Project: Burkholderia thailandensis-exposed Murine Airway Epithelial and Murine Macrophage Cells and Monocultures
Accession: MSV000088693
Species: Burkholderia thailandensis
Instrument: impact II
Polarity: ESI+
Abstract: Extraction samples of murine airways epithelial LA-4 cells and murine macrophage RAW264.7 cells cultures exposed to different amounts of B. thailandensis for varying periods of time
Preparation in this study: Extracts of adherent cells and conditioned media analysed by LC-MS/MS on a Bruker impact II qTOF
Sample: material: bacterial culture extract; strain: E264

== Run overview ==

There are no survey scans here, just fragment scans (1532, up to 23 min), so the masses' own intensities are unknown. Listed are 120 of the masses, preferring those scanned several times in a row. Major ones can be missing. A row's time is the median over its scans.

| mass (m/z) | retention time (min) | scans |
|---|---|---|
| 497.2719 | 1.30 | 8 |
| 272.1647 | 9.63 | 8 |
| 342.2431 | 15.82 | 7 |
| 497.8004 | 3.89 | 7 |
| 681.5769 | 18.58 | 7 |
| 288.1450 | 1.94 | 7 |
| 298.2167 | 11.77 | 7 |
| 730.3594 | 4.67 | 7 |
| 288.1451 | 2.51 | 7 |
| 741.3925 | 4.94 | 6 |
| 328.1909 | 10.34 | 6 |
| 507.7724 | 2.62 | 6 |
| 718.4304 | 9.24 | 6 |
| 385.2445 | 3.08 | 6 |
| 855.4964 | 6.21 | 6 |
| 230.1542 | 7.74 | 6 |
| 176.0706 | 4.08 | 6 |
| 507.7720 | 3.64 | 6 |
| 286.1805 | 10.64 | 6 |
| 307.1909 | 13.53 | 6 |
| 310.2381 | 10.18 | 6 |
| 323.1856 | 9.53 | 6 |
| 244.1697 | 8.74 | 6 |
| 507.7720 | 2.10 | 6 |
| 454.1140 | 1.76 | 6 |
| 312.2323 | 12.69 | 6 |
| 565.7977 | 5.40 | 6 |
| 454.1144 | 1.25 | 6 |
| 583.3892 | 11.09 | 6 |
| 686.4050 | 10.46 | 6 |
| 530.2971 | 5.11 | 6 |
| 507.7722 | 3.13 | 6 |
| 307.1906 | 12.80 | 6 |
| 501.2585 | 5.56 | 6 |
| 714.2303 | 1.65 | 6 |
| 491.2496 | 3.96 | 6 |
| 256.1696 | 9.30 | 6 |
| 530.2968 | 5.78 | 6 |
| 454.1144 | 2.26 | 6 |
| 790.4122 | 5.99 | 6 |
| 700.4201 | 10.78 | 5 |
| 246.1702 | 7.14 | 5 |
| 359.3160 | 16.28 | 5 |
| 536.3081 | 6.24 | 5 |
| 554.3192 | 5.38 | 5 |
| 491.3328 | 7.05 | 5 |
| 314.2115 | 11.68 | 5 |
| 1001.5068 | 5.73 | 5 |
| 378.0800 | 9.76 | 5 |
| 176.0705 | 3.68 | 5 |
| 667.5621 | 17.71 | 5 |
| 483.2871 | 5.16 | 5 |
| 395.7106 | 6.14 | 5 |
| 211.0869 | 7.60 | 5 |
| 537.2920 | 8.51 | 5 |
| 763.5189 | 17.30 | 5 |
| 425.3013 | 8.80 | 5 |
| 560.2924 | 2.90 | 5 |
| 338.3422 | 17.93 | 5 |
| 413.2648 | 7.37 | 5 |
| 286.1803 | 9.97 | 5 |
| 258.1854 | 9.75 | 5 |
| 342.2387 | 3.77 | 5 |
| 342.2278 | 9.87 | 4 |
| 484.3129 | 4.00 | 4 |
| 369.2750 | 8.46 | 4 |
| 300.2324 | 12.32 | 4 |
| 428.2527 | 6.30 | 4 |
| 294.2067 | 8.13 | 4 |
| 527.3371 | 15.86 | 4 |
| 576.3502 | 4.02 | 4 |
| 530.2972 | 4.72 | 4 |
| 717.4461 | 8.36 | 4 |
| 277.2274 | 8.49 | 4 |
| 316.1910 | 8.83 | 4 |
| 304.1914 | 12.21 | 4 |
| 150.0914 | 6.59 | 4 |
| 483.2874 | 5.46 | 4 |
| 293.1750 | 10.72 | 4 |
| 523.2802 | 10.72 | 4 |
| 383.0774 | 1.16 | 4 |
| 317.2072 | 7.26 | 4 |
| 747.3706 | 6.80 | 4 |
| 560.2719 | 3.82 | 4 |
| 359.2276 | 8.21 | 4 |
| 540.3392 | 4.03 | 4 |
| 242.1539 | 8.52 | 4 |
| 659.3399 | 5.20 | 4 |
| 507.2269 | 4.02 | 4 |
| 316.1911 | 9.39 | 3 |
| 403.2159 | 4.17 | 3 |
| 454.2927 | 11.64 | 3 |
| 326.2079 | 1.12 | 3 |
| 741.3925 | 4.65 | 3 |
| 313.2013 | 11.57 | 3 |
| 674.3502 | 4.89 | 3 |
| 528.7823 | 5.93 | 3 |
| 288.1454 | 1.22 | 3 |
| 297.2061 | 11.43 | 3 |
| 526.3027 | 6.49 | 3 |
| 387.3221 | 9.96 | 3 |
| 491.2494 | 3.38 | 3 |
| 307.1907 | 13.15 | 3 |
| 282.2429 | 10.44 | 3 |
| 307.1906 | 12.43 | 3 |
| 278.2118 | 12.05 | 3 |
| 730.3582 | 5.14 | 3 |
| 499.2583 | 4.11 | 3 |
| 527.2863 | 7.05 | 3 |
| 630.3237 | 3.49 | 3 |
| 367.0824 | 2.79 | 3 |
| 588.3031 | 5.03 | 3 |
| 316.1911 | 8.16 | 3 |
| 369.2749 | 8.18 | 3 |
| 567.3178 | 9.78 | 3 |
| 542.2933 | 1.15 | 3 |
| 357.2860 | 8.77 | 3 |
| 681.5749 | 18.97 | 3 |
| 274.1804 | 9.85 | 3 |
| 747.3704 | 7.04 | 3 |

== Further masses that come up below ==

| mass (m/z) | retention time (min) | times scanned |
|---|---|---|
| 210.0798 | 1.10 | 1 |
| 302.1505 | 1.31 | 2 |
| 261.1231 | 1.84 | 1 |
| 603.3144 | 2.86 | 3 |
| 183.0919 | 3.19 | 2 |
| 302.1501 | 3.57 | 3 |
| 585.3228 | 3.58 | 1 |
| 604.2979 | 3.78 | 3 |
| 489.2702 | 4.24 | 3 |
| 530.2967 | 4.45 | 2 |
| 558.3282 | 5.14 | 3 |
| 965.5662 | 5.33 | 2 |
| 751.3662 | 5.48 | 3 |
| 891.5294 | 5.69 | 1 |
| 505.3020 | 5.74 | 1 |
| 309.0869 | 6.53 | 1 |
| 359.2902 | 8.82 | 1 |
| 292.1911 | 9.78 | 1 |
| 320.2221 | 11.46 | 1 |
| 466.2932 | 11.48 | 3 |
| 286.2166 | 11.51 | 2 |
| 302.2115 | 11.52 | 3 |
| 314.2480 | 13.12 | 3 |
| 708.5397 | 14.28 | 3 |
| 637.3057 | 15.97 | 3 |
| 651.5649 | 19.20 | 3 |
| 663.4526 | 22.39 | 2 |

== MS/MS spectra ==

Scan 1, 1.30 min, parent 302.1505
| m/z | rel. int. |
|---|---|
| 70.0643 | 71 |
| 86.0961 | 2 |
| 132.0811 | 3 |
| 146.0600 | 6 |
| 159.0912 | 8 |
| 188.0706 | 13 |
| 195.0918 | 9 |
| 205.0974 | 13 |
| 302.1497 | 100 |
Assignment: Tentatively prolyltryptophan, O=C(O)C(Cc1c[nH]c2ccccc12)NC(=O)C1CCCN1 or a related isomer (C16H19N3O3, [M+H]+). (p = 0.56). Likely class: Carboxylic acids and derivatives.
Assigned peaks:
- 70.0643 C4H8N+
- 146.0600 C9H8NO+
- 159.0912 C10H11N2+
- 188.0706 C11H10NO2+
- 195.0918 C13H11N2+
- 205.0974 C11H13N2O2+
- 302.1497 precursor

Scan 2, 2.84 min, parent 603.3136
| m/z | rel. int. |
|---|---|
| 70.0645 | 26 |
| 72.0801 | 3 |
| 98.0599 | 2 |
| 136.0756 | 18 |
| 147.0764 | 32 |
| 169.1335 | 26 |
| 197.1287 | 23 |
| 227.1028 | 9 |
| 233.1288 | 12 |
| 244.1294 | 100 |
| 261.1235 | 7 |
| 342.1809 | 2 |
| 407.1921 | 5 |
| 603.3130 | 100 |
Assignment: Likely CC(C)C(N)C(=O)N1CCCC1C(=O)NC(Cc1ccc(O)cc1)C(=O)N1CCCC1C(=O)NC(CCC(N)=O)C(=O)O or a close isomer (C29H42N6O8, [M+H]+). (p = 0.79). Likely class: Polypeptides.
Assigned peaks:
- 70.0645 C4H8N+
- 136.0756 C8H10NO+
- 147.0764 C5H11N2O3+
- 169.1335 C9H17N2O+
- 197.1287 C10H17N2O2+
- 227.1028 C10H15N2O4+
- 233.1288 C13H17N2O2+
- 244.1294 C10H18N3O4+
- 261.1235 C14H17N2O3+
- 407.1921 C19H27N4O6+
- 603.3130 precursor

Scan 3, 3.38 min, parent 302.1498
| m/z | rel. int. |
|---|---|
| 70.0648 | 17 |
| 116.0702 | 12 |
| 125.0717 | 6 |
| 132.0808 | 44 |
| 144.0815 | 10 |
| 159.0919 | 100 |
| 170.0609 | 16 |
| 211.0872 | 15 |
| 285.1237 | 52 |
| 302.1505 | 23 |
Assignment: Putatively trp-pro (C16H19N3O3, [M+H]+): NC(Cc1c[nH]c2ccccc12)C(=O)N1CCCC1C(=O)O.
Assigned peaks:
- 132.0808 C9H10N+ (*Cc1c[nH]c2ccccc12)
- 144.0815 C10H10N+
- 159.0919 C10H11N2+ tryptophan immonium
- 170.0609 C11H8NO+
- 285.1237 C16H17N2O3+
- 302.1505 precursor

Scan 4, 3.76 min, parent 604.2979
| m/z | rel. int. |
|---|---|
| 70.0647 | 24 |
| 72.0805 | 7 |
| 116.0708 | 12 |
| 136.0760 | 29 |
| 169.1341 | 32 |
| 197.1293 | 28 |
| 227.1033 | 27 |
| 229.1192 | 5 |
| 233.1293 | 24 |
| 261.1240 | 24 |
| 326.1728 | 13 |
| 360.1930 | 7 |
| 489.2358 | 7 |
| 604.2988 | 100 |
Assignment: Likely beta-casochemotide-1, CC(C)C(NC(=O)C1CCCN1C(=O)C(N)Cc1ccc(O)cc1)C(=O)NC(CCC(=O)O)C(=O)N1CCCC1C(=O)O or a close isomer (C29H41N5O9, [M+H]+). (p = 0.76).
Assigned peaks:
- 70.0647 C4H8N+
- 72.0805 C4H10N+
- 116.0708 C5H10NO2+
- 136.0760 C8H10NO+
- 169.1341 C9H17N2O+
- 197.1293 C10H17N2O2+
- 227.1033 C10H15N2O4+
- 229.1192 C10H17N2O4+
- 233.1293 C13H17N2O2+
- 261.1240 C14H17N2O3+
- 360.1930 C21H28O5+•
- 604.2988 precursor

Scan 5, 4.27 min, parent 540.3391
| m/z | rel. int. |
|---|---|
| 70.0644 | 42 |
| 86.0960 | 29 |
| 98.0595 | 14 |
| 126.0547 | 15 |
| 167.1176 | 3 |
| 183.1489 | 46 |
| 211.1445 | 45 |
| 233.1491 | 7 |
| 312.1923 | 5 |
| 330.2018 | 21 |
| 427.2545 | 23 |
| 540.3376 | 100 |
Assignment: Tentatively CCC(C)C(N)C(=O)N1CCCC1C(=O)N1CCCC1C(=O)NC(CC(C)C)C(=O)NC(C(=O)O)C(C)O or a related isomer (C26H45N5O7, [M+H]+). (p = 0.52).
Assigned peaks:
- 70.0644 C4H8N+
- 86.0960 C5H12N+
- 98.0595 C5H8NO+
- 126.0547 C6H8NO2+
- 167.1176 C9H15N2O+
- 183.1489 C10H19N2O+
- 211.1445 C11H19N2O2+
- 233.1491 C10H21N2O4+
- 312.1923 C15H26N3O4+
- 330.2018 C15H28N3O5+
- 427.2545 C20H35N4O6+
- 540.3376 precursor
Candidates for C26H45N5O7 [M+H]+, with the chance of each:
- CCC(C)C(N)C(=O)N1CCCC1C(=O)N1CCCC1C(=O)NC(CC(C)C)C(=O)NC(C(=O)O)C(C)O: 28%
- CCC(C)C(N)C(=O)N1CCCC1C(=O)N1CCCC1C(=O)NC(C(=O)NC(C(=O)O)C(C)O)C(C)CC (in silico): 3%
- CC(C)CC(N)C(=O)N1CCCC1C(=O)N1CCCC1C(=O)NC(CC(C)C)C(=O)NC(C(=O)O)C(C)O (in silico): 3%
- none of these: 66%

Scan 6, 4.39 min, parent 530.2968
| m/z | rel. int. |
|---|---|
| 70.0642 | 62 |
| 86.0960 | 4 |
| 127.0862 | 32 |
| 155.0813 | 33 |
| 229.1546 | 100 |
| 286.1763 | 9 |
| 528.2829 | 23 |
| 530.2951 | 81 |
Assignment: Tentatively CCC(C)C(NC(=O)C1CCCN1C(=O)C(Cc1ccccc1)NC(=O)C1CCCN1C(=O)CN)C(=O)O or a related isomer (C27H39N5O6, [M+H]+). (p = 0.53). Likely class: Polypeptides.
Assigned peaks:
- 70.0642 C4H8N+
- 86.0960 C5H12N+
- 127.0862 C6H11N2O+
- 155.0813 C7H11N2O2+
- 229.1546 C11H21N2O3+
- 286.1763 C13H24N3O4+
- 530.2951 precursor

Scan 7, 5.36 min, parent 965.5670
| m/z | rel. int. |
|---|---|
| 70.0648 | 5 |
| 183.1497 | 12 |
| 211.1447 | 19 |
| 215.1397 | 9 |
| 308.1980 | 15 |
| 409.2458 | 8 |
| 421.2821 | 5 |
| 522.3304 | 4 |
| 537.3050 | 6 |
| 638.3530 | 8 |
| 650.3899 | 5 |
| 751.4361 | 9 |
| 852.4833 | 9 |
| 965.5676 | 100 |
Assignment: Tentatively CCC(C)C(N)C(=O)N1CCCC1C(=O)N1CCCC1C(=O)NC(CC(C)C)C(=O)NC(C(=O)NC(CCC(N)=O)C(=O)NC(C(=O)N1CCCC1C(=O)NC(C(=O)O)C(C)C)C(C)O)C(C)O or a related isomer (C45H76N10O13, [M+H]+). (p = 0.51).
Assigned peaks:
- 70.0648 C4H8N+
- 183.1497 C10H19N2O+
- 211.1447 C11H19N2O2+
- 215.1397 C10H19N2O3+
- 308.1980 C18H28O4+•
- 852.4833 C39H66N9O12+
- 965.5676 precursor

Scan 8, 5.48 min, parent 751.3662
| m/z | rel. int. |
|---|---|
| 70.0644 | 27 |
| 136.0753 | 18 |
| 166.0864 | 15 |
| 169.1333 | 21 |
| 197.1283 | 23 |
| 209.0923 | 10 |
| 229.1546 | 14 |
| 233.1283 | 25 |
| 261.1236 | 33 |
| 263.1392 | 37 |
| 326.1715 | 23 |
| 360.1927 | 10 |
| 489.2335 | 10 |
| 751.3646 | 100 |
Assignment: Likely CC(C)C(NC(=O)C1CCCN1C(=O)C(N)Cc1ccc(O)cc1)C(=O)NC(CCC(=O)O)C(=O)N1CCCC1C(=O)NC(Cc1ccccc1)C(=O)O or a close isomer (C38H50N6O10, [M+H]+). (p = 0.71).
Assigned peaks:
- 70.0644 C4H8N+
- 136.0753 C8H10NO+
- 166.0864 C9H12NO2+
- 169.1333 C9H17N2O+
- 197.1283 C10H17N2O2+
- 209.0923 C10H13N2O3+
- 229.1546 C11H21N2O3+
- 233.1283 C13H17N2O2+
- 261.1236 C14H17N2O3+
- 263.1392 C14H19N2O3+
- 326.1715 C15H24N3O5+
- 360.1927 C19H26N3O4+
- 489.2335 C24H33N4O7+
- 751.3646 precursor

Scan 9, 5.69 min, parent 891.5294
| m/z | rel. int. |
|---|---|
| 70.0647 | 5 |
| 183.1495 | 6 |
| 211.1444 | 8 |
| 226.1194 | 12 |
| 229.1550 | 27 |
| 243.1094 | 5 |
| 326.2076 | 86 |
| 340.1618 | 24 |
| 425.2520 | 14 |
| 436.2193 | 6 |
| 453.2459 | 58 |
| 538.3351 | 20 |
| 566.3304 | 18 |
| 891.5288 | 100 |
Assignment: Tentatively CCC(C)C(NC(=O)C(CC(N)=O)NC(=O)C(CCC(N)=O)NC(=O)C1CCCN1C(=O)C(N)CC(C)C)C(=O)N1CCCC1C(=O)N1CCCC1C(=O)NC(CC(C)C)C(=O)O or a related isomer (C42H70N10O11, [M+H]+). (p = 0.51).
Assigned peaks:
- 70.0647 C4H8N+
- 183.1495 C10H19N2O+
- 211.1444 C11H19N2O2+
- 226.1194 C10H16N3O3+
- 229.1550 C11H21N2O3+
- 326.2076 C16H28N3O4+
- 340.1618 C14H22N5O5+
- 538.3351 C25H44N7O6+
- 566.3304 C26H44N7O7+
- 891.5288 precursor
Candidates for C42H70N10O11 [M+H]+, with the chance of each:
- CCC(C)C(NC(=O)C(CC(N)=O)NC(=O)C(CCC(N)=O)NC(=O)C1CCCN1C(=O)C(N)CC(C)C)C(=O)N1CCCC1C(=O)N1CCCC1C(=O)NC(CC(C)C)C(=O)O: 13%
- none of these: 87%

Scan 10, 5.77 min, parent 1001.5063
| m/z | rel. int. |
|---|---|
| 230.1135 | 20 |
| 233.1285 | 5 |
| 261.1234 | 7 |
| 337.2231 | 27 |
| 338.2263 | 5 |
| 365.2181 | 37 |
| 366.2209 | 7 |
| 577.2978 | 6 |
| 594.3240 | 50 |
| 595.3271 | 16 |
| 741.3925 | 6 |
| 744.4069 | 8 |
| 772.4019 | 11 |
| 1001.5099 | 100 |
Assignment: Tentatively CCC(C)C(NC(=O)C1CCCN1C(=O)CNC(=O)C1CCCN1C(=O)C(Cc1ccccc1)NC(=O)C1CCCN1C(=O)C(N)Cc1ccc(O)cc1)C(=O)N1CCCC1C(=O)NC(CC(N)=O)C(=O)O or a related isomer (C50H68N10O12, [M+H]+). (p = 0.51).
Assigned peaks:
- 230.1135 C9H16N3O4+
- 233.1285 C13H17N2O2+
- 261.1234 C14H17N2O3+
- 337.2231 C17H29N4O3+
- 741.3925 C36H53N8O9+
- 1001.5099 precursor
Candidates for C50H68N10O12 [M+H]+, with the chance of each:
- CCC(C)C(NC(=O)C1CCCN1C(=O)CNC(=O)C1CCCN1C(=O)C(Cc1ccccc1)NC(=O)C1CCCN1C(=O)C(N)Cc1ccc(O)cc1)C(=O)N1CCCC1C(=O)NC(CC(N)=O)C(=O)O: 38%
- none of these: 62%

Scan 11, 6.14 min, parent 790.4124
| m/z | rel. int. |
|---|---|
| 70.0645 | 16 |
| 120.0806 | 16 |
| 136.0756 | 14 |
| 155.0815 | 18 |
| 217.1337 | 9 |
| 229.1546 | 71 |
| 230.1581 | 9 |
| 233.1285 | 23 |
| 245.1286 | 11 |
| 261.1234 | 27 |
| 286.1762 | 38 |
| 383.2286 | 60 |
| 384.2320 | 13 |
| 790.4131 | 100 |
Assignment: Likely CCC(C)C(NC(=O)C1CCCN1C(=O)CNC(=O)C1CCCN1C(=O)C(Cc1ccccc1)NC(=O)C1CCCN1C(=O)C(N)Cc1ccc(O)cc1)C(=O)O or a close isomer (C41H55N7O9, [M+H]+). (p = 0.73).
Assigned peaks:
- 70.0645 C4H8N+
- 120.0806 C8H10N+
- 136.0756 C8H10NO+
- 155.0815 C7H11N2O2+
- 217.1337 C13H17N2O+
- 229.1546 C11H21N2O3+
- 233.1285 C13H17N2O2+
- 245.1286 C14H17N2O2+
- 261.1234 C14H17N2O3+
- 286.1762 C13H24N3O4+
- 790.4131 precursor

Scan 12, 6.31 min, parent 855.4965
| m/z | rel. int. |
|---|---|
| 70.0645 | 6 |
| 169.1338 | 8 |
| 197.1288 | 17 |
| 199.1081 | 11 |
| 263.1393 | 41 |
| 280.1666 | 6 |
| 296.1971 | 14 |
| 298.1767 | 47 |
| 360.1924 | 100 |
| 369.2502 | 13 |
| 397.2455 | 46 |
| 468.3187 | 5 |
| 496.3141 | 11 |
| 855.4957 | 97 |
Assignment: Tentatively CC(C)C(NC(=O)C(NC(=O)C1CCCN1C(=O)C(N)C(C)O)C(C)C)C(=O)NC(C(=O)N1CCCC1C(=O)N1CCCC1C(=O)NC(Cc1ccccc1)C(=O)O)C(C)C or a related isomer (C43H66N8O10, [M+H]+). (p = 0.63). Likely class: Polypeptides.
Assigned peaks:
- 70.0645 C4H8N+
- 169.1338 C9H17N2O+
- 197.1288 C10H17N2O2+
- 199.1081 C9H15N2O3+
- 263.1393 C14H19N2O3+
- 296.1971 C15H26N3O3+
- 468.3187 C23H42N5O5+
- 855.4957 precursor

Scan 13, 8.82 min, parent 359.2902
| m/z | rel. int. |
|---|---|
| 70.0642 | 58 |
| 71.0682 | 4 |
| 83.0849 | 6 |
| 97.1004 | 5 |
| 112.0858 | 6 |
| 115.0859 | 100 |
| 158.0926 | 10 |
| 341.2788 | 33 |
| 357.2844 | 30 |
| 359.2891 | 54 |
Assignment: Likely 3-hydroxytetradecanoyl ornithine, CCCCCCCCCCCC(O)CC(=O)NC(CCCN)C(=O)O or a close isomer (C19H38N2O4, [M+H]+). (p = 0.86). Likely class: Carboxylic acids and derivatives.
Assigned peaks:
- 70.0642 C4H8N+
- 83.0849 C6H11+
- 97.1004 C7H13+
- 115.0859 C5H11N2O+

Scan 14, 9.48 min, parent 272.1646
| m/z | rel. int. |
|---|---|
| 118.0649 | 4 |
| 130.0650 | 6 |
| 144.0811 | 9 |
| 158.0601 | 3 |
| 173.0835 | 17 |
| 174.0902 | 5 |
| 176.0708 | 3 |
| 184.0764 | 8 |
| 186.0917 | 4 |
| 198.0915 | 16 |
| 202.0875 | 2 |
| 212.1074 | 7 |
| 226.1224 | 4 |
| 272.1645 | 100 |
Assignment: Level 3: C17H21NO2 | [M+H]+ | HMHQ-N-oxide:db or isomer | CCCCC=CCc1c(C)c(O)c2ccccc2[n+]1[O-].
Assigned peaks:
- 118.0649 C8H8N+
- 130.0650 C9H8N+
- 144.0811 C10H10N+
- 158.0601 C10H8NO+
- 173.0835 C11H11NO+•
- 176.0708 C10H10NO2+
- 184.0764 C12H10NO+
- 186.0917 C12H12NO+
- 198.0915 C13H12NO+
- 212.1074 C14H14NO+
- 226.1224 C15H16NO+
- 272.1645 precursor

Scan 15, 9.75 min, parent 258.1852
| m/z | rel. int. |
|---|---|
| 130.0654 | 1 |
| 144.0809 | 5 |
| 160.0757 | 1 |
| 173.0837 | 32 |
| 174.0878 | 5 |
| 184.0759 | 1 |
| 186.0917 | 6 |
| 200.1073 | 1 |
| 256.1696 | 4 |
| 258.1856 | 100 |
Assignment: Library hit: HMHQ; C17H23NO; [M+H]+; CCCCCCCc1nc2ccccc2c(O)c1C.
Assigned peaks:
- 130.0654 C9H8N+
- 144.0809 C10H10N+
- 160.0757 C10H10NO+ (*c1nc2ccccc2c(O)c1C)
- 173.0837 C11H11NO+•
- 186.0917 C12H12NO+ (*CCc1nc2ccccc2c(O)c1C)
- 200.1073 C13H14NO+ (*CCCc1nc2ccccc2c(O)c1C)
- 258.1856 precursor

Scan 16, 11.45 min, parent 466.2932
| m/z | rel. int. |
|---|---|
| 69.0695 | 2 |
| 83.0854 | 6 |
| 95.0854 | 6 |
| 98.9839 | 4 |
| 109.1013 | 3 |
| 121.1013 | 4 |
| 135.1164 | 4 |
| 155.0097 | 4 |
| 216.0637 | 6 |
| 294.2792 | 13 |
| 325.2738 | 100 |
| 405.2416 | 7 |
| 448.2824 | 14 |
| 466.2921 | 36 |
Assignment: Fragments are those of a lysophosphatidylethanolamine. Mass fits LPE 17:1, C22H44NO7P, as [M+H]+.
Assigned peaks:
- 83.0854 C6H11+
- 95.0854 C7H11+
- 98.9839 H4O4P+
- 121.1013 C9H13+
- 216.0637 C5H15NO6P+
- 294.2792 C19H36NO+
- 325.2738 C20H37O3+
- 448.2824 C22H43NO6P+
- 466.2921 precursor

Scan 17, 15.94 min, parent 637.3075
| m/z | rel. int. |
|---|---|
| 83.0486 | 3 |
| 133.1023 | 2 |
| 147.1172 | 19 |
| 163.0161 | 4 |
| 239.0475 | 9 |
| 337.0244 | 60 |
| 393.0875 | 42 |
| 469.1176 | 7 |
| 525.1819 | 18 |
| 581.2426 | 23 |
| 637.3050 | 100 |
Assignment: Tentatively CC(C)(C)c1ccc(OP2(=O)OCC3(CO2)COP(=O)(Oc2ccc(C(C)(C)C)cc2C(C)(C)C)OC3)c(C(C)(C)C)c1 (C33H50O8P2, [M+H]+). (p = 0.64).
Assigned peaks:
- 83.0486 C5H7O+
- 147.1172 C11H15+
- 163.0161 C5H8O4P+
- 239.0475 C11H12O4P+
- 337.0244 C11H15O8P2+
- 469.1176 C21H27O8P2+
- 581.2426 C29H43O8P2+
- 637.3050 precursor
Candidates for C33H50O8P2 [M+H]+, with the chance of each:
- CC(C)(C)c1ccc(OP2(=O)OCC3(CO2)COP(=O)(Oc2ccc(C(C)(C)C)cc2C(C)(C)C)OC3)c(C(C)(C)C)c1: 64%
- none of these: 36%

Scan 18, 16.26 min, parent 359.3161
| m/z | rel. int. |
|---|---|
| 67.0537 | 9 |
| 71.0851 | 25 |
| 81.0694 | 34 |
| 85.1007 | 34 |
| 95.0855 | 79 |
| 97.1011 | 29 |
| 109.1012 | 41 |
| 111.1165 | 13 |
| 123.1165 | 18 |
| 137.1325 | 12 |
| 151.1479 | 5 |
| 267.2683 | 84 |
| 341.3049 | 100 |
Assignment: Level 3: C21H42O4 | [M+H]+ | MG 18:0 or isomer.
Assigned peaks:
- 67.0537 C5H7+
- 71.0851 C5H11+
- 81.0694 C6H9+
- 85.1007 C6H13+
- 95.0855 C7H11+
- 97.1011 C7H13+
- 109.1012 C8H13+
- 111.1165 C8H15+
- 123.1165 C9H15+
- 137.1325 C10H17+
- 151.1479 C11H19+
- 267.2683 C18H35O+
- 341.3049 C21H41O3+

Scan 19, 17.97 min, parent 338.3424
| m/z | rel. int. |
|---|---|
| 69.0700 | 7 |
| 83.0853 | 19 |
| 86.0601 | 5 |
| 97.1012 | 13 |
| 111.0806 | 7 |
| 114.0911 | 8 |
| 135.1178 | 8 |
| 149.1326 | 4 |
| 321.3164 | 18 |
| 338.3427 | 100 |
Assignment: Tentatively the lipid FA 22:1 amide (C22H43NO, [M+H]+). (p = 0.61).
Assigned peaks:
- 69.0700 C5H9+
- 83.0853 C6H11+
- 86.0601 C4H8NO+
- 97.1012 C7H13+
- 111.0806 C7H11O+
- 114.0911 C6H12NO+
- 135.1178 C10H15+
- 149.1326 C11H17+
- 338.3427 precursor

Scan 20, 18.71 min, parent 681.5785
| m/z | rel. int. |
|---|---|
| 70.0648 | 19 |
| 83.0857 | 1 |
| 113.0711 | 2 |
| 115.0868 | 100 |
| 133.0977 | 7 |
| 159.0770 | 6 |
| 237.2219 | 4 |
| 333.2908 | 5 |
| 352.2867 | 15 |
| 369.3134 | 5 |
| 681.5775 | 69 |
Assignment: Tentatively CCCCCCCCCCCCCC(CC(=O)NC(CCCN)C(=O)O)OC(=O)CC(O)CCCCCCCC1CC1CCCCCC or a related isomer (C40H76N2O6, [M+H]+). (p = 0.52).
Assigned peaks:
- 70.0648 C4H8N+
- 115.0868 C5H11N2O+
- 133.0977 C5H13N2O2+
- 159.0770 C6H11N2O3+
- 333.2908 C21H37N2O+
- 352.2867 C24H36N2+•
- 681.5775 precursor

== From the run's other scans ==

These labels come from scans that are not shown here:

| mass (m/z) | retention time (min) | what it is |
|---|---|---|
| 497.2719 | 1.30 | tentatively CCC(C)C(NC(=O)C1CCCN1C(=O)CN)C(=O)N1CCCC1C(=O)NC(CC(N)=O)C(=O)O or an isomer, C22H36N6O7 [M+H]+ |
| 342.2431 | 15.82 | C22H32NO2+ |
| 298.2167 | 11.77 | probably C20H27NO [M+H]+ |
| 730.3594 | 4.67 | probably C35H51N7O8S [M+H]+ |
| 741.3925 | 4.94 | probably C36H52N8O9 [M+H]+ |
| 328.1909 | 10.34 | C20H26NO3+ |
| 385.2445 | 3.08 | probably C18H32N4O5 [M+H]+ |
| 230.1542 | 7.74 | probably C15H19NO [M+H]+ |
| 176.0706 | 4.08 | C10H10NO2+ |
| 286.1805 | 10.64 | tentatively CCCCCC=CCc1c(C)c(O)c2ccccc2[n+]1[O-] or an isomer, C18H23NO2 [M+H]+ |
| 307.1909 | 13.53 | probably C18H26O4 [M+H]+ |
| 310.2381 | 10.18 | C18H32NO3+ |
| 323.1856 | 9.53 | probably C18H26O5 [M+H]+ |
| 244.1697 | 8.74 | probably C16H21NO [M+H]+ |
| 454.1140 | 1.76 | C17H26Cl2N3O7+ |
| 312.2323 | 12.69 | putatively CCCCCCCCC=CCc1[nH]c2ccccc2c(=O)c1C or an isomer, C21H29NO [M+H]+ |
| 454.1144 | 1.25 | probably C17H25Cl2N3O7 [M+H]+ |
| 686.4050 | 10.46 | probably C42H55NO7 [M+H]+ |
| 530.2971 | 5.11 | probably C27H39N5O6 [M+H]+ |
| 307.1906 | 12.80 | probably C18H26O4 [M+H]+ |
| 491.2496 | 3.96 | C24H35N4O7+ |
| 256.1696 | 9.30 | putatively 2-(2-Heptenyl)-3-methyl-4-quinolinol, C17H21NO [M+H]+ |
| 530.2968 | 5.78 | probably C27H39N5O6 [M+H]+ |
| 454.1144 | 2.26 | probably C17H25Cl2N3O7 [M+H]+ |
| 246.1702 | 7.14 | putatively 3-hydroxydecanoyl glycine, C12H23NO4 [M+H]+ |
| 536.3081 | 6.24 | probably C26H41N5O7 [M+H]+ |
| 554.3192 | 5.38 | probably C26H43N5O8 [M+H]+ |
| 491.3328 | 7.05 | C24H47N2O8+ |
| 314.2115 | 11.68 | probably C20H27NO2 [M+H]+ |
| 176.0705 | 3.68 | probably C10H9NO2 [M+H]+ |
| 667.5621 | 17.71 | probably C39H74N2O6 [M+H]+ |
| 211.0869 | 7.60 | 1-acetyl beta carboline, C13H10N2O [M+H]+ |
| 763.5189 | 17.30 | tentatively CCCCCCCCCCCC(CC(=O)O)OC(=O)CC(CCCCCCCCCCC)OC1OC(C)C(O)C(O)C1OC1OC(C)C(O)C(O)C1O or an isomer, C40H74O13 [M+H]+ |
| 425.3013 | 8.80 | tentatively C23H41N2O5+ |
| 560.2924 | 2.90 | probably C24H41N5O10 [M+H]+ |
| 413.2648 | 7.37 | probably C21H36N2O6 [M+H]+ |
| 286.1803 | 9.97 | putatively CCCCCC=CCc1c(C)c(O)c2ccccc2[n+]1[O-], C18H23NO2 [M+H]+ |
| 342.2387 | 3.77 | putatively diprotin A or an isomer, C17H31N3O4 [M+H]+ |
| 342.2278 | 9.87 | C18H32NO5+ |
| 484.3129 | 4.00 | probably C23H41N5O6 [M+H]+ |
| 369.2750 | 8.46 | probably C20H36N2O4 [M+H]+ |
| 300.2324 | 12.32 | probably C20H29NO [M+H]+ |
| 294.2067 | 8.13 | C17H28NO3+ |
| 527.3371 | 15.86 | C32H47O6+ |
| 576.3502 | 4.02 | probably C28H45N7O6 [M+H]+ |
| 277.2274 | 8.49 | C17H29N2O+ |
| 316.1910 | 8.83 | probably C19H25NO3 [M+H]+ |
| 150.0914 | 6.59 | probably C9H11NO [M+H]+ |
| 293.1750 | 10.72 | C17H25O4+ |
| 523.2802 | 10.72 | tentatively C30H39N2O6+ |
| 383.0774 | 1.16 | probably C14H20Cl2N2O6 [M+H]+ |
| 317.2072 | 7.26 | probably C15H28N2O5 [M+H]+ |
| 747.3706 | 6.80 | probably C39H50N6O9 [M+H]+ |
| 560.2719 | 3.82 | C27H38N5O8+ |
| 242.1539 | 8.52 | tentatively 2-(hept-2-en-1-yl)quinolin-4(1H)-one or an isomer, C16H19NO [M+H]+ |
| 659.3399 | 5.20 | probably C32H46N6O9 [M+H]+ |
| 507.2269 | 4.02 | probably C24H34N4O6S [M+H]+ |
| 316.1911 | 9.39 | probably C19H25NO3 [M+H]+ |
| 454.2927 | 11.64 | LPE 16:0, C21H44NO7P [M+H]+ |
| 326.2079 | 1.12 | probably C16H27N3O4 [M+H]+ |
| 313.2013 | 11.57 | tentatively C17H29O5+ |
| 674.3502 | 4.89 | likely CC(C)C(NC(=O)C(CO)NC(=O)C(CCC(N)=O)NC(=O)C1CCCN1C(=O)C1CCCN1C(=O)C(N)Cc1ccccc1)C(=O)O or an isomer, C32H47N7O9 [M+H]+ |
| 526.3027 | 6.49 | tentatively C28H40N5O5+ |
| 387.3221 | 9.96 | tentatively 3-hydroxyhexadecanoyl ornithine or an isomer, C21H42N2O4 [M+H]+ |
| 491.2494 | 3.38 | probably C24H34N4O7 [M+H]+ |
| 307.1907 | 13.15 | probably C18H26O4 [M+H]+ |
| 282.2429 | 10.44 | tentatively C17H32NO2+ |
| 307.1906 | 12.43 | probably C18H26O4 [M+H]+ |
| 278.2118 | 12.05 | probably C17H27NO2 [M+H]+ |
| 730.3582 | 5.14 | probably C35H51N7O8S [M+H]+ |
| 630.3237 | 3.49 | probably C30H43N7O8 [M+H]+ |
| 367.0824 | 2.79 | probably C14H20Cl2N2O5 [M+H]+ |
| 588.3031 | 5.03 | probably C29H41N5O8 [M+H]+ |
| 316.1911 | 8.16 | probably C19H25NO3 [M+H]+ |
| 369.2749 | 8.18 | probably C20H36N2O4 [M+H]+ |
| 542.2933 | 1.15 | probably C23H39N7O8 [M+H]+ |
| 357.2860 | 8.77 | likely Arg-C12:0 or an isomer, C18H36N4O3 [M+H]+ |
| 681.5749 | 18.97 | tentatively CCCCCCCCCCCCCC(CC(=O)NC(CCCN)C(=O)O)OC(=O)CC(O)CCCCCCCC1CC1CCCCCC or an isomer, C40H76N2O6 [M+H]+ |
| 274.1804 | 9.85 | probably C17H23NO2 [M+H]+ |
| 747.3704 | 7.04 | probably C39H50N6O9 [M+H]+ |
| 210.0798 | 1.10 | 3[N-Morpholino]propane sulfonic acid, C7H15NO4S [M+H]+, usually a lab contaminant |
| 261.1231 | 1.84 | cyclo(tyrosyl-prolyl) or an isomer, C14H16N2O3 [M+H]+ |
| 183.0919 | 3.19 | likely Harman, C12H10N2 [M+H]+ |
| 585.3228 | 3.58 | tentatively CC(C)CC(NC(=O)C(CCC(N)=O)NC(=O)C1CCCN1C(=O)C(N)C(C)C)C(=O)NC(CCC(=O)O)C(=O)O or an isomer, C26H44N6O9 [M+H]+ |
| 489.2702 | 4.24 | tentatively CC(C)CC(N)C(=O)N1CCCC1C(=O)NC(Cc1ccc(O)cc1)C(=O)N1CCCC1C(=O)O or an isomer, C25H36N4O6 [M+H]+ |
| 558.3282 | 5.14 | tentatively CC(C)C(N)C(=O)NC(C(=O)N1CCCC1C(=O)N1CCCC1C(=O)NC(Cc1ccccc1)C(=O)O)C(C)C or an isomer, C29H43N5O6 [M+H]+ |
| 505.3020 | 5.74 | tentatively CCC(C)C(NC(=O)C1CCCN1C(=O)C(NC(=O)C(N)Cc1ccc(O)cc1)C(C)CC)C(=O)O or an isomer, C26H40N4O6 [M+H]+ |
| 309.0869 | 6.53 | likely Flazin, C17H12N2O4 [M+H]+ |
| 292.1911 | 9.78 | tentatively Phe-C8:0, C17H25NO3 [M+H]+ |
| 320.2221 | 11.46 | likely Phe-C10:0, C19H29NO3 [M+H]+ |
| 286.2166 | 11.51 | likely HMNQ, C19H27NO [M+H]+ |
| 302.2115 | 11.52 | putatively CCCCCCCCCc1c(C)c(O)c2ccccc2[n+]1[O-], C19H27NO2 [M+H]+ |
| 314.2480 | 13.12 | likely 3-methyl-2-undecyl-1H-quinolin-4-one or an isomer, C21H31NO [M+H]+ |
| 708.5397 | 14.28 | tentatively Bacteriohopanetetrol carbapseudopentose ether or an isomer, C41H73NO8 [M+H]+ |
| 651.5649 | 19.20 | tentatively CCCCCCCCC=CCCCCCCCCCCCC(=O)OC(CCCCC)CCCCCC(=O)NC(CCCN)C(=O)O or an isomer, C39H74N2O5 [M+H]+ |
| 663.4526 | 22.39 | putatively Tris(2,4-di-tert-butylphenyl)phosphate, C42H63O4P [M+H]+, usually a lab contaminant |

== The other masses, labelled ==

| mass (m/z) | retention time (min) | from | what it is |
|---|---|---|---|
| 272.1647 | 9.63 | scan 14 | tentatively HMHQ-N-oxide:db or an isomer, C17H21NO2 [M+H]+ |
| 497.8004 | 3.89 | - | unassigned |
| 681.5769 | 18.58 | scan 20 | tentatively CCCCCCCCCCCCCC(CC(=O)NC(CCCN)C(=O)O)OC(=O)CC(O)CCCCCCCC1CC1CCCCCC or an isomer, C40H76N2O6 [M+H]+ |
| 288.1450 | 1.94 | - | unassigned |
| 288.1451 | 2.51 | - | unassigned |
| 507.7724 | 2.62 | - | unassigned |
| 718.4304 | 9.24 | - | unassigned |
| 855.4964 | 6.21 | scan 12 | tentatively CC(C)C(NC(=O)C(NC(=O)C1CCCN1C(=O)C(N)C(C)O)C(C)C)C(=O)NC(C(=O)N1CCCC1C(=O)N1CCCC1C(=O)NC(Cc1ccccc1)C(=O)O)C(C)C or an isomer, C43H66N8O10 [M+H]+ |
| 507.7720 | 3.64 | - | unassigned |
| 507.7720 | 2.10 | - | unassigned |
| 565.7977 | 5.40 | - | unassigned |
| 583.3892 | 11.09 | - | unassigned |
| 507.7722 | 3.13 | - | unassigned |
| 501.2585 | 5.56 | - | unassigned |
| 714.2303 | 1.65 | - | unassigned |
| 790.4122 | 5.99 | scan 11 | likely CCC(C)C(NC(=O)C1CCCN1C(=O)CNC(=O)C1CCCN1C(=O)C(Cc1ccccc1)NC(=O)C1CCCN1C(=O)C(N)Cc1ccc(O)cc1)C(=O)O or an isomer, C41H55N7O9 [M+H]+ |
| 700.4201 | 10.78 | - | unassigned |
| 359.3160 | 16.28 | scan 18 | tentatively MG 18:0 or an isomer, C21H42O4 [M+H]+ |
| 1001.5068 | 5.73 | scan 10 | tentatively CCC(C)C(NC(=O)C1CCCN1C(=O)CNC(=O)C1CCCN1C(=O)C(Cc1ccccc1)NC(=O)C1CCCN1C(=O)C(N)Cc1ccc(O)cc1)C(=O)N1CCCC1C(=O)NC(CC(N)=O)C(=O)O or an isomer, C50H68N10O12 [M+H]+ |
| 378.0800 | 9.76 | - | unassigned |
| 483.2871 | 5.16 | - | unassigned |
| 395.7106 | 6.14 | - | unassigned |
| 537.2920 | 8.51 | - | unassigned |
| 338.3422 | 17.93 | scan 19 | tentatively FA 22:1 amide, C22H43NO [M+H]+, usually a lab contaminant |
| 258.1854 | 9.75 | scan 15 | putatively HMHQ, C17H23NO [M+H]+ |
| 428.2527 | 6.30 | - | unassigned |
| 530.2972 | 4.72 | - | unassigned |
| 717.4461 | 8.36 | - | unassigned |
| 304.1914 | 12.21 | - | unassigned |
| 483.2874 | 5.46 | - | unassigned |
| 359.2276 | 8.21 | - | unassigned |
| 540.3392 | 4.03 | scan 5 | tentatively CCC(C)C(N)C(=O)N1CCCC1C(=O)N1CCCC1C(=O)NC(CC(C)C)C(=O)NC(C(=O)O)C(C)O or an isomer, C26H45N5O7 [M+H]+ |
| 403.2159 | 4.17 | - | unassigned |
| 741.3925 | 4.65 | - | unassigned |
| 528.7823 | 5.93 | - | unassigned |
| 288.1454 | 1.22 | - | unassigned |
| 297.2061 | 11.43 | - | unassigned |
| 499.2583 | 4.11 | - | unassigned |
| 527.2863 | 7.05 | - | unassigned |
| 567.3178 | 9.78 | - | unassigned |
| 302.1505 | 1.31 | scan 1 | tentatively prolyltryptophan or an isomer, C16H19N3O3 [M+H]+ |
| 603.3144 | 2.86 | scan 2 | likely CC(C)C(N)C(=O)N1CCCC1C(=O)NC(Cc1ccc(O)cc1)C(=O)N1CCCC1C(=O)NC(CCC(N)=O)C(=O)O or an isomer, C29H42N6O8 [M+H]+ |
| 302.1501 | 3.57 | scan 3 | putatively trp-pro, C16H19N3O3 [M+H]+ |
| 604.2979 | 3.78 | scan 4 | likely beta-casochemotide-1 or an isomer, C29H41N5O9 [M+H]+ |
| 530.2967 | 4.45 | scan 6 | tentatively CCC(C)C(NC(=O)C1CCCN1C(=O)C(Cc1ccccc1)NC(=O)C1CCCN1C(=O)CN)C(=O)O or an isomer, C27H39N5O6 [M+H]+ |
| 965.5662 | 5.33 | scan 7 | tentatively CCC(C)C(N)C(=O)N1CCCC1C(=O)N1CCCC1C(=O)NC(CC(C)C)C(=O)NC(C(=O)NC(CCC(N)=O)C(=O)NC(C(=O)N1CCCC1C(=O)NC(C(=O)O)C(C)C)C(C)O)C(C)O or an isomer, C45H76N10O13 [M+H]+ |
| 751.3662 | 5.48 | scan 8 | likely CC(C)C(NC(=O)C1CCCN1C(=O)C(N)Cc1ccc(O)cc1)C(=O)NC(CCC(=O)O)C(=O)N1CCCC1C(=O)NC(Cc1ccccc1)C(=O)O or an isomer, C38H50N6O10 [M+H]+ |
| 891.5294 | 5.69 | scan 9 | tentatively CCC(C)C(NC(=O)C(CC(N)=O)NC(=O)C(CCC(N)=O)NC(=O)C1CCCN1C(=O)C(N)CC(C)C)C(=O)N1CCCC1C(=O)N1CCCC1C(=O)NC(CC(C)C)C(=O)O or an isomer, C42H70N10O11 [M+H]+ |
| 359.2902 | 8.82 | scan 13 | likely 3-hydroxytetradecanoyl ornithine or an isomer, C19H38N2O4 [M+H]+ |
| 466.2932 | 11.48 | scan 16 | LPE 17:1, C22H44NO7P [M+H]+ |
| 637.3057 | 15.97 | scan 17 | tentatively CC(C)(C)c1ccc(OP2(=O)OCC3(CO2)COP(=O)(Oc2ccc(C(C)(C)C)cc2C(C)(C)C)OC3)c(C(C)(C)C)c1, C33H50O8P2 [M+H]+, usually a lab contaminant |

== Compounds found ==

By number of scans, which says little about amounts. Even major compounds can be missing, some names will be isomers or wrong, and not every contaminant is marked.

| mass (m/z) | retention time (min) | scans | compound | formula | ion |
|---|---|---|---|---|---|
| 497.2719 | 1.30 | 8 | tentatively CCC(C)C(NC(=O)C1CCCN1C(=O)CN)C(=O)N1CCCC1C(=O)NC(CC(N)=O)C(=O)O or an isomer | C22H36N6O7 | [M+H]+ |
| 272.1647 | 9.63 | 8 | tentatively HMHQ-N-oxide:db or an isomer | C17H21NO2 | [M+H]+ |
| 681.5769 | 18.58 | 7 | tentatively CCCCCCCCCCCCCC(CC(=O)NC(CCCN)C(=O)O)OC(=O)CC(O)CCCCCCCC1CC1CCCCCC or an isomer | C40H76N2O6 | [M+H]+ |
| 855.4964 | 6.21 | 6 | tentatively CC(C)C(NC(=O)C(NC(=O)C1CCCN1C(=O)C(N)C(C)O)C(C)C)C(=O)NC(C(=O)N1CCCC1C(=O)N1CCCC1C(=O)NC(Cc1ccccc1)C(=O)O)C(C)C or an isomer | C43H66N8O10 | [M+H]+ |
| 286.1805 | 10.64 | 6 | tentatively CCCCCC=CCc1c(C)c(O)c2ccccc2[n+]1[O-] or an isomer | C18H23NO2 | [M+H]+ |
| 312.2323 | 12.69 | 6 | putatively CCCCCCCCC=CCc1[nH]c2ccccc2c(=O)c1C or an isomer | C21H29NO | [M+H]+ |
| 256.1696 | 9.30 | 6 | putatively 2-(2-Heptenyl)-3-methyl-4-quinolinol | C17H21NO | [M+H]+ |
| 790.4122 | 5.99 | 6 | likely CCC(C)C(NC(=O)C1CCCN1C(=O)CNC(=O)C1CCCN1C(=O)C(Cc1ccccc1)NC(=O)C1CCCN1C(=O)C(N)Cc1ccc(O)cc1)C(=O)O or an isomer | C41H55N7O9 | [M+H]+ |
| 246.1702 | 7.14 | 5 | putatively 3-hydroxydecanoyl glycine | C12H23NO4 | [M+H]+ |
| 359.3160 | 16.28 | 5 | tentatively MG 18:0 or an isomer | C21H42O4 | [M+H]+ |
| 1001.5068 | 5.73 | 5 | tentatively CCC(C)C(NC(=O)C1CCCN1C(=O)CNC(=O)C1CCCN1C(=O)C(Cc1ccccc1)NC(=O)C1CCCN1C(=O)C(N)Cc1ccc(O)cc1)C(=O)N1CCCC1C(=O)NC(CC(N)=O)C(=O)O or an isomer | C50H68N10O12 | [M+H]+ |
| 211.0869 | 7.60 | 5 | 1-acetyl beta carboline | C13H10N2O | [M+H]+ |
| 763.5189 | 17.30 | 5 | tentatively CCCCCCCCCCCC(CC(=O)O)OC(=O)CC(CCCCCCCCCCC)OC1OC(C)C(O)C(O)C1OC1OC(C)C(O)C(O)C1O or an isomer | C40H74O13 | [M+H]+ |
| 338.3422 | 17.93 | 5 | tentatively FA 22:1 amide, usually a lab contaminant | C22H43NO | [M+H]+ |
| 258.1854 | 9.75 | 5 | putatively HMHQ | C17H23NO | [M+H]+ |
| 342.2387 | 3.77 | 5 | putatively diprotin A or an isomer | C17H31N3O4 | [M+H]+ |
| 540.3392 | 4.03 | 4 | tentatively CCC(C)C(N)C(=O)N1CCCC1C(=O)N1CCCC1C(=O)NC(CC(C)C)C(=O)NC(C(=O)O)C(C)O or an isomer | C26H45N5O7 | [M+H]+ |
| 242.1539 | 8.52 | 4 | tentatively 2-(hept-2-en-1-yl)quinolin-4(1H)-one or an isomer | C16H19NO | [M+H]+ |
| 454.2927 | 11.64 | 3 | LPE 16:0 | C21H44NO7P | [M+H]+ |
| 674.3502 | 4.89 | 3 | likely CC(C)C(NC(=O)C(CO)NC(=O)C(CCC(N)=O)NC(=O)C1CCCN1C(=O)C1CCCN1C(=O)C(N)Cc1ccccc1)C(=O)O or an isomer | C32H47N7O9 | [M+H]+ |
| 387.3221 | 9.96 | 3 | tentatively 3-hydroxyhexadecanoyl ornithine or an isomer | C21H42N2O4 | [M+H]+ |
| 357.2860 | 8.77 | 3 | likely Arg-C12:0 or an isomer | C18H36N4O3 | [M+H]+ |
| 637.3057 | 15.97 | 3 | tentatively CC(C)(C)c1ccc(OP2(=O)OCC3(CO2)COP(=O)(Oc2ccc(C(C)(C)C)cc2C(C)(C)C)OC3)c(C(C)(C)C)c1, usually a lab contaminant | C33H50O8P2 | [M+H]+ |
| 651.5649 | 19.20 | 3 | tentatively CCCCCCCCC=CCCCCCCCCCCCC(=O)OC(CCCCC)CCCCCC(=O)NC(CCCN)C(=O)O or an isomer | C39H74N2O5 | [M+H]+ |
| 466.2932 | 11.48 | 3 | LPE 17:1 | C22H44NO7P | [M+H]+ |
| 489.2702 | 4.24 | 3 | tentatively CC(C)CC(N)C(=O)N1CCCC1C(=O)NC(Cc1ccc(O)cc1)C(=O)N1CCCC1C(=O)O or an isomer | C25H36N4O6 | [M+H]+ |
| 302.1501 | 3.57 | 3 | putatively trp-pro | C16H19N3O3 | [M+H]+ |
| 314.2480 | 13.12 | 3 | likely 3-methyl-2-undecyl-1H-quinolin-4-one or an isomer | C21H31NO | [M+H]+ |
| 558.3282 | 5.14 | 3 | tentatively CC(C)C(N)C(=O)NC(C(=O)N1CCCC1C(=O)N1CCCC1C(=O)NC(Cc1ccccc1)C(=O)O)C(C)C or an isomer | C29H43N5O6 | [M+H]+ |
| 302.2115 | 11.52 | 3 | putatively CCCCCCCCCc1c(C)c(O)c2ccccc2[n+]1[O-] | C19H27NO2 | [M+H]+ |
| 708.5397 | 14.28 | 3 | tentatively Bacteriohopanetetrol carbapseudopentose ether or an isomer | C41H73NO8 | [M+H]+ |
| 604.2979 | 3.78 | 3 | likely beta-casochemotide-1 or an isomer | C29H41N5O9 | [M+H]+ |
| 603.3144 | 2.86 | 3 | likely CC(C)C(N)C(=O)N1CCCC1C(=O)NC(Cc1ccc(O)cc1)C(=O)N1CCCC1C(=O)NC(CCC(N)=O)C(=O)O or an isomer | C29H42N6O8 | [M+H]+ |
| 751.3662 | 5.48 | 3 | likely CC(C)C(NC(=O)C1CCCN1C(=O)C(N)Cc1ccc(O)cc1)C(=O)NC(CCC(=O)O)C(=O)N1CCCC1C(=O)NC(Cc1ccccc1)C(=O)O or an isomer | C38H50N6O10 | [M+H]+ |
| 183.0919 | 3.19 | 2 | likely Harman | C12H10N2 | [M+H]+ |
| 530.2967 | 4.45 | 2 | tentatively CCC(C)C(NC(=O)C1CCCN1C(=O)C(Cc1ccccc1)NC(=O)C1CCCN1C(=O)CN)C(=O)O or an isomer | C27H39N5O6 | [M+H]+ |
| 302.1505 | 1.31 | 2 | tentatively prolyltryptophan or an isomer | C16H19N3O3 | [M+H]+ |
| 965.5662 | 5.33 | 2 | tentatively CCC(C)C(N)C(=O)N1CCCC1C(=O)N1CCCC1C(=O)NC(CC(C)C)C(=O)NC(C(=O)NC(CCC(N)=O)C(=O)NC(C(=O)N1CCCC1C(=O)NC(C(=O)O)C(C)C)C(C)O)C(C)O or an isomer | C45H76N10O13 | [M+H]+ |
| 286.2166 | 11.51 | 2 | likely HMNQ | C19H27NO | [M+H]+ |
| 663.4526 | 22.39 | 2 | putatively Tris(2,4-di-tert-butylphenyl)phosphate, usually a lab contaminant | C42H63O4P | [M+H]+ |
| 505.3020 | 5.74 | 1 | tentatively CCC(C)C(NC(=O)C1CCCN1C(=O)C(NC(=O)C(N)Cc1ccc(O)cc1)C(C)CC)C(=O)O or an isomer | C26H40N4O6 | [M+H]+ |
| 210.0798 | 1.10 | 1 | 3[N-Morpholino]propane sulfonic acid, usually a lab contaminant | C7H15NO4S | [M+H]+ |
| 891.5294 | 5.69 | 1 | tentatively CCC(C)C(NC(=O)C(CC(N)=O)NC(=O)C(CCC(N)=O)NC(=O)C1CCCN1C(=O)C(N)CC(C)C)C(=O)N1CCCC1C(=O)N1CCCC1C(=O)NC(CC(C)C)C(=O)O or an isomer | C42H70N10O11 | [M+H]+ |
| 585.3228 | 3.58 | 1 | tentatively CC(C)CC(NC(=O)C(CCC(N)=O)NC(=O)C1CCCN1C(=O)C(N)C(C)C)C(=O)NC(CCC(=O)O)C(=O)O or an isomer | C26H44N6O9 | [M+H]+ |
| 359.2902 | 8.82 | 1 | likely 3-hydroxytetradecanoyl ornithine or an isomer | C19H38N2O4 | [M+H]+ |
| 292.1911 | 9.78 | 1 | tentatively Phe-C8:0 | C17H25NO3 | [M+H]+ |
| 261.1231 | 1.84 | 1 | cyclo(tyrosyl-prolyl) or an isomer | C14H16N2O3 | [M+H]+ |
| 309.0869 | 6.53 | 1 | likely Flazin | C17H12N2O4 | [M+H]+ |
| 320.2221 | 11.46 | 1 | likely Phe-C10:0 | C19H29NO3 | [M+H]+ |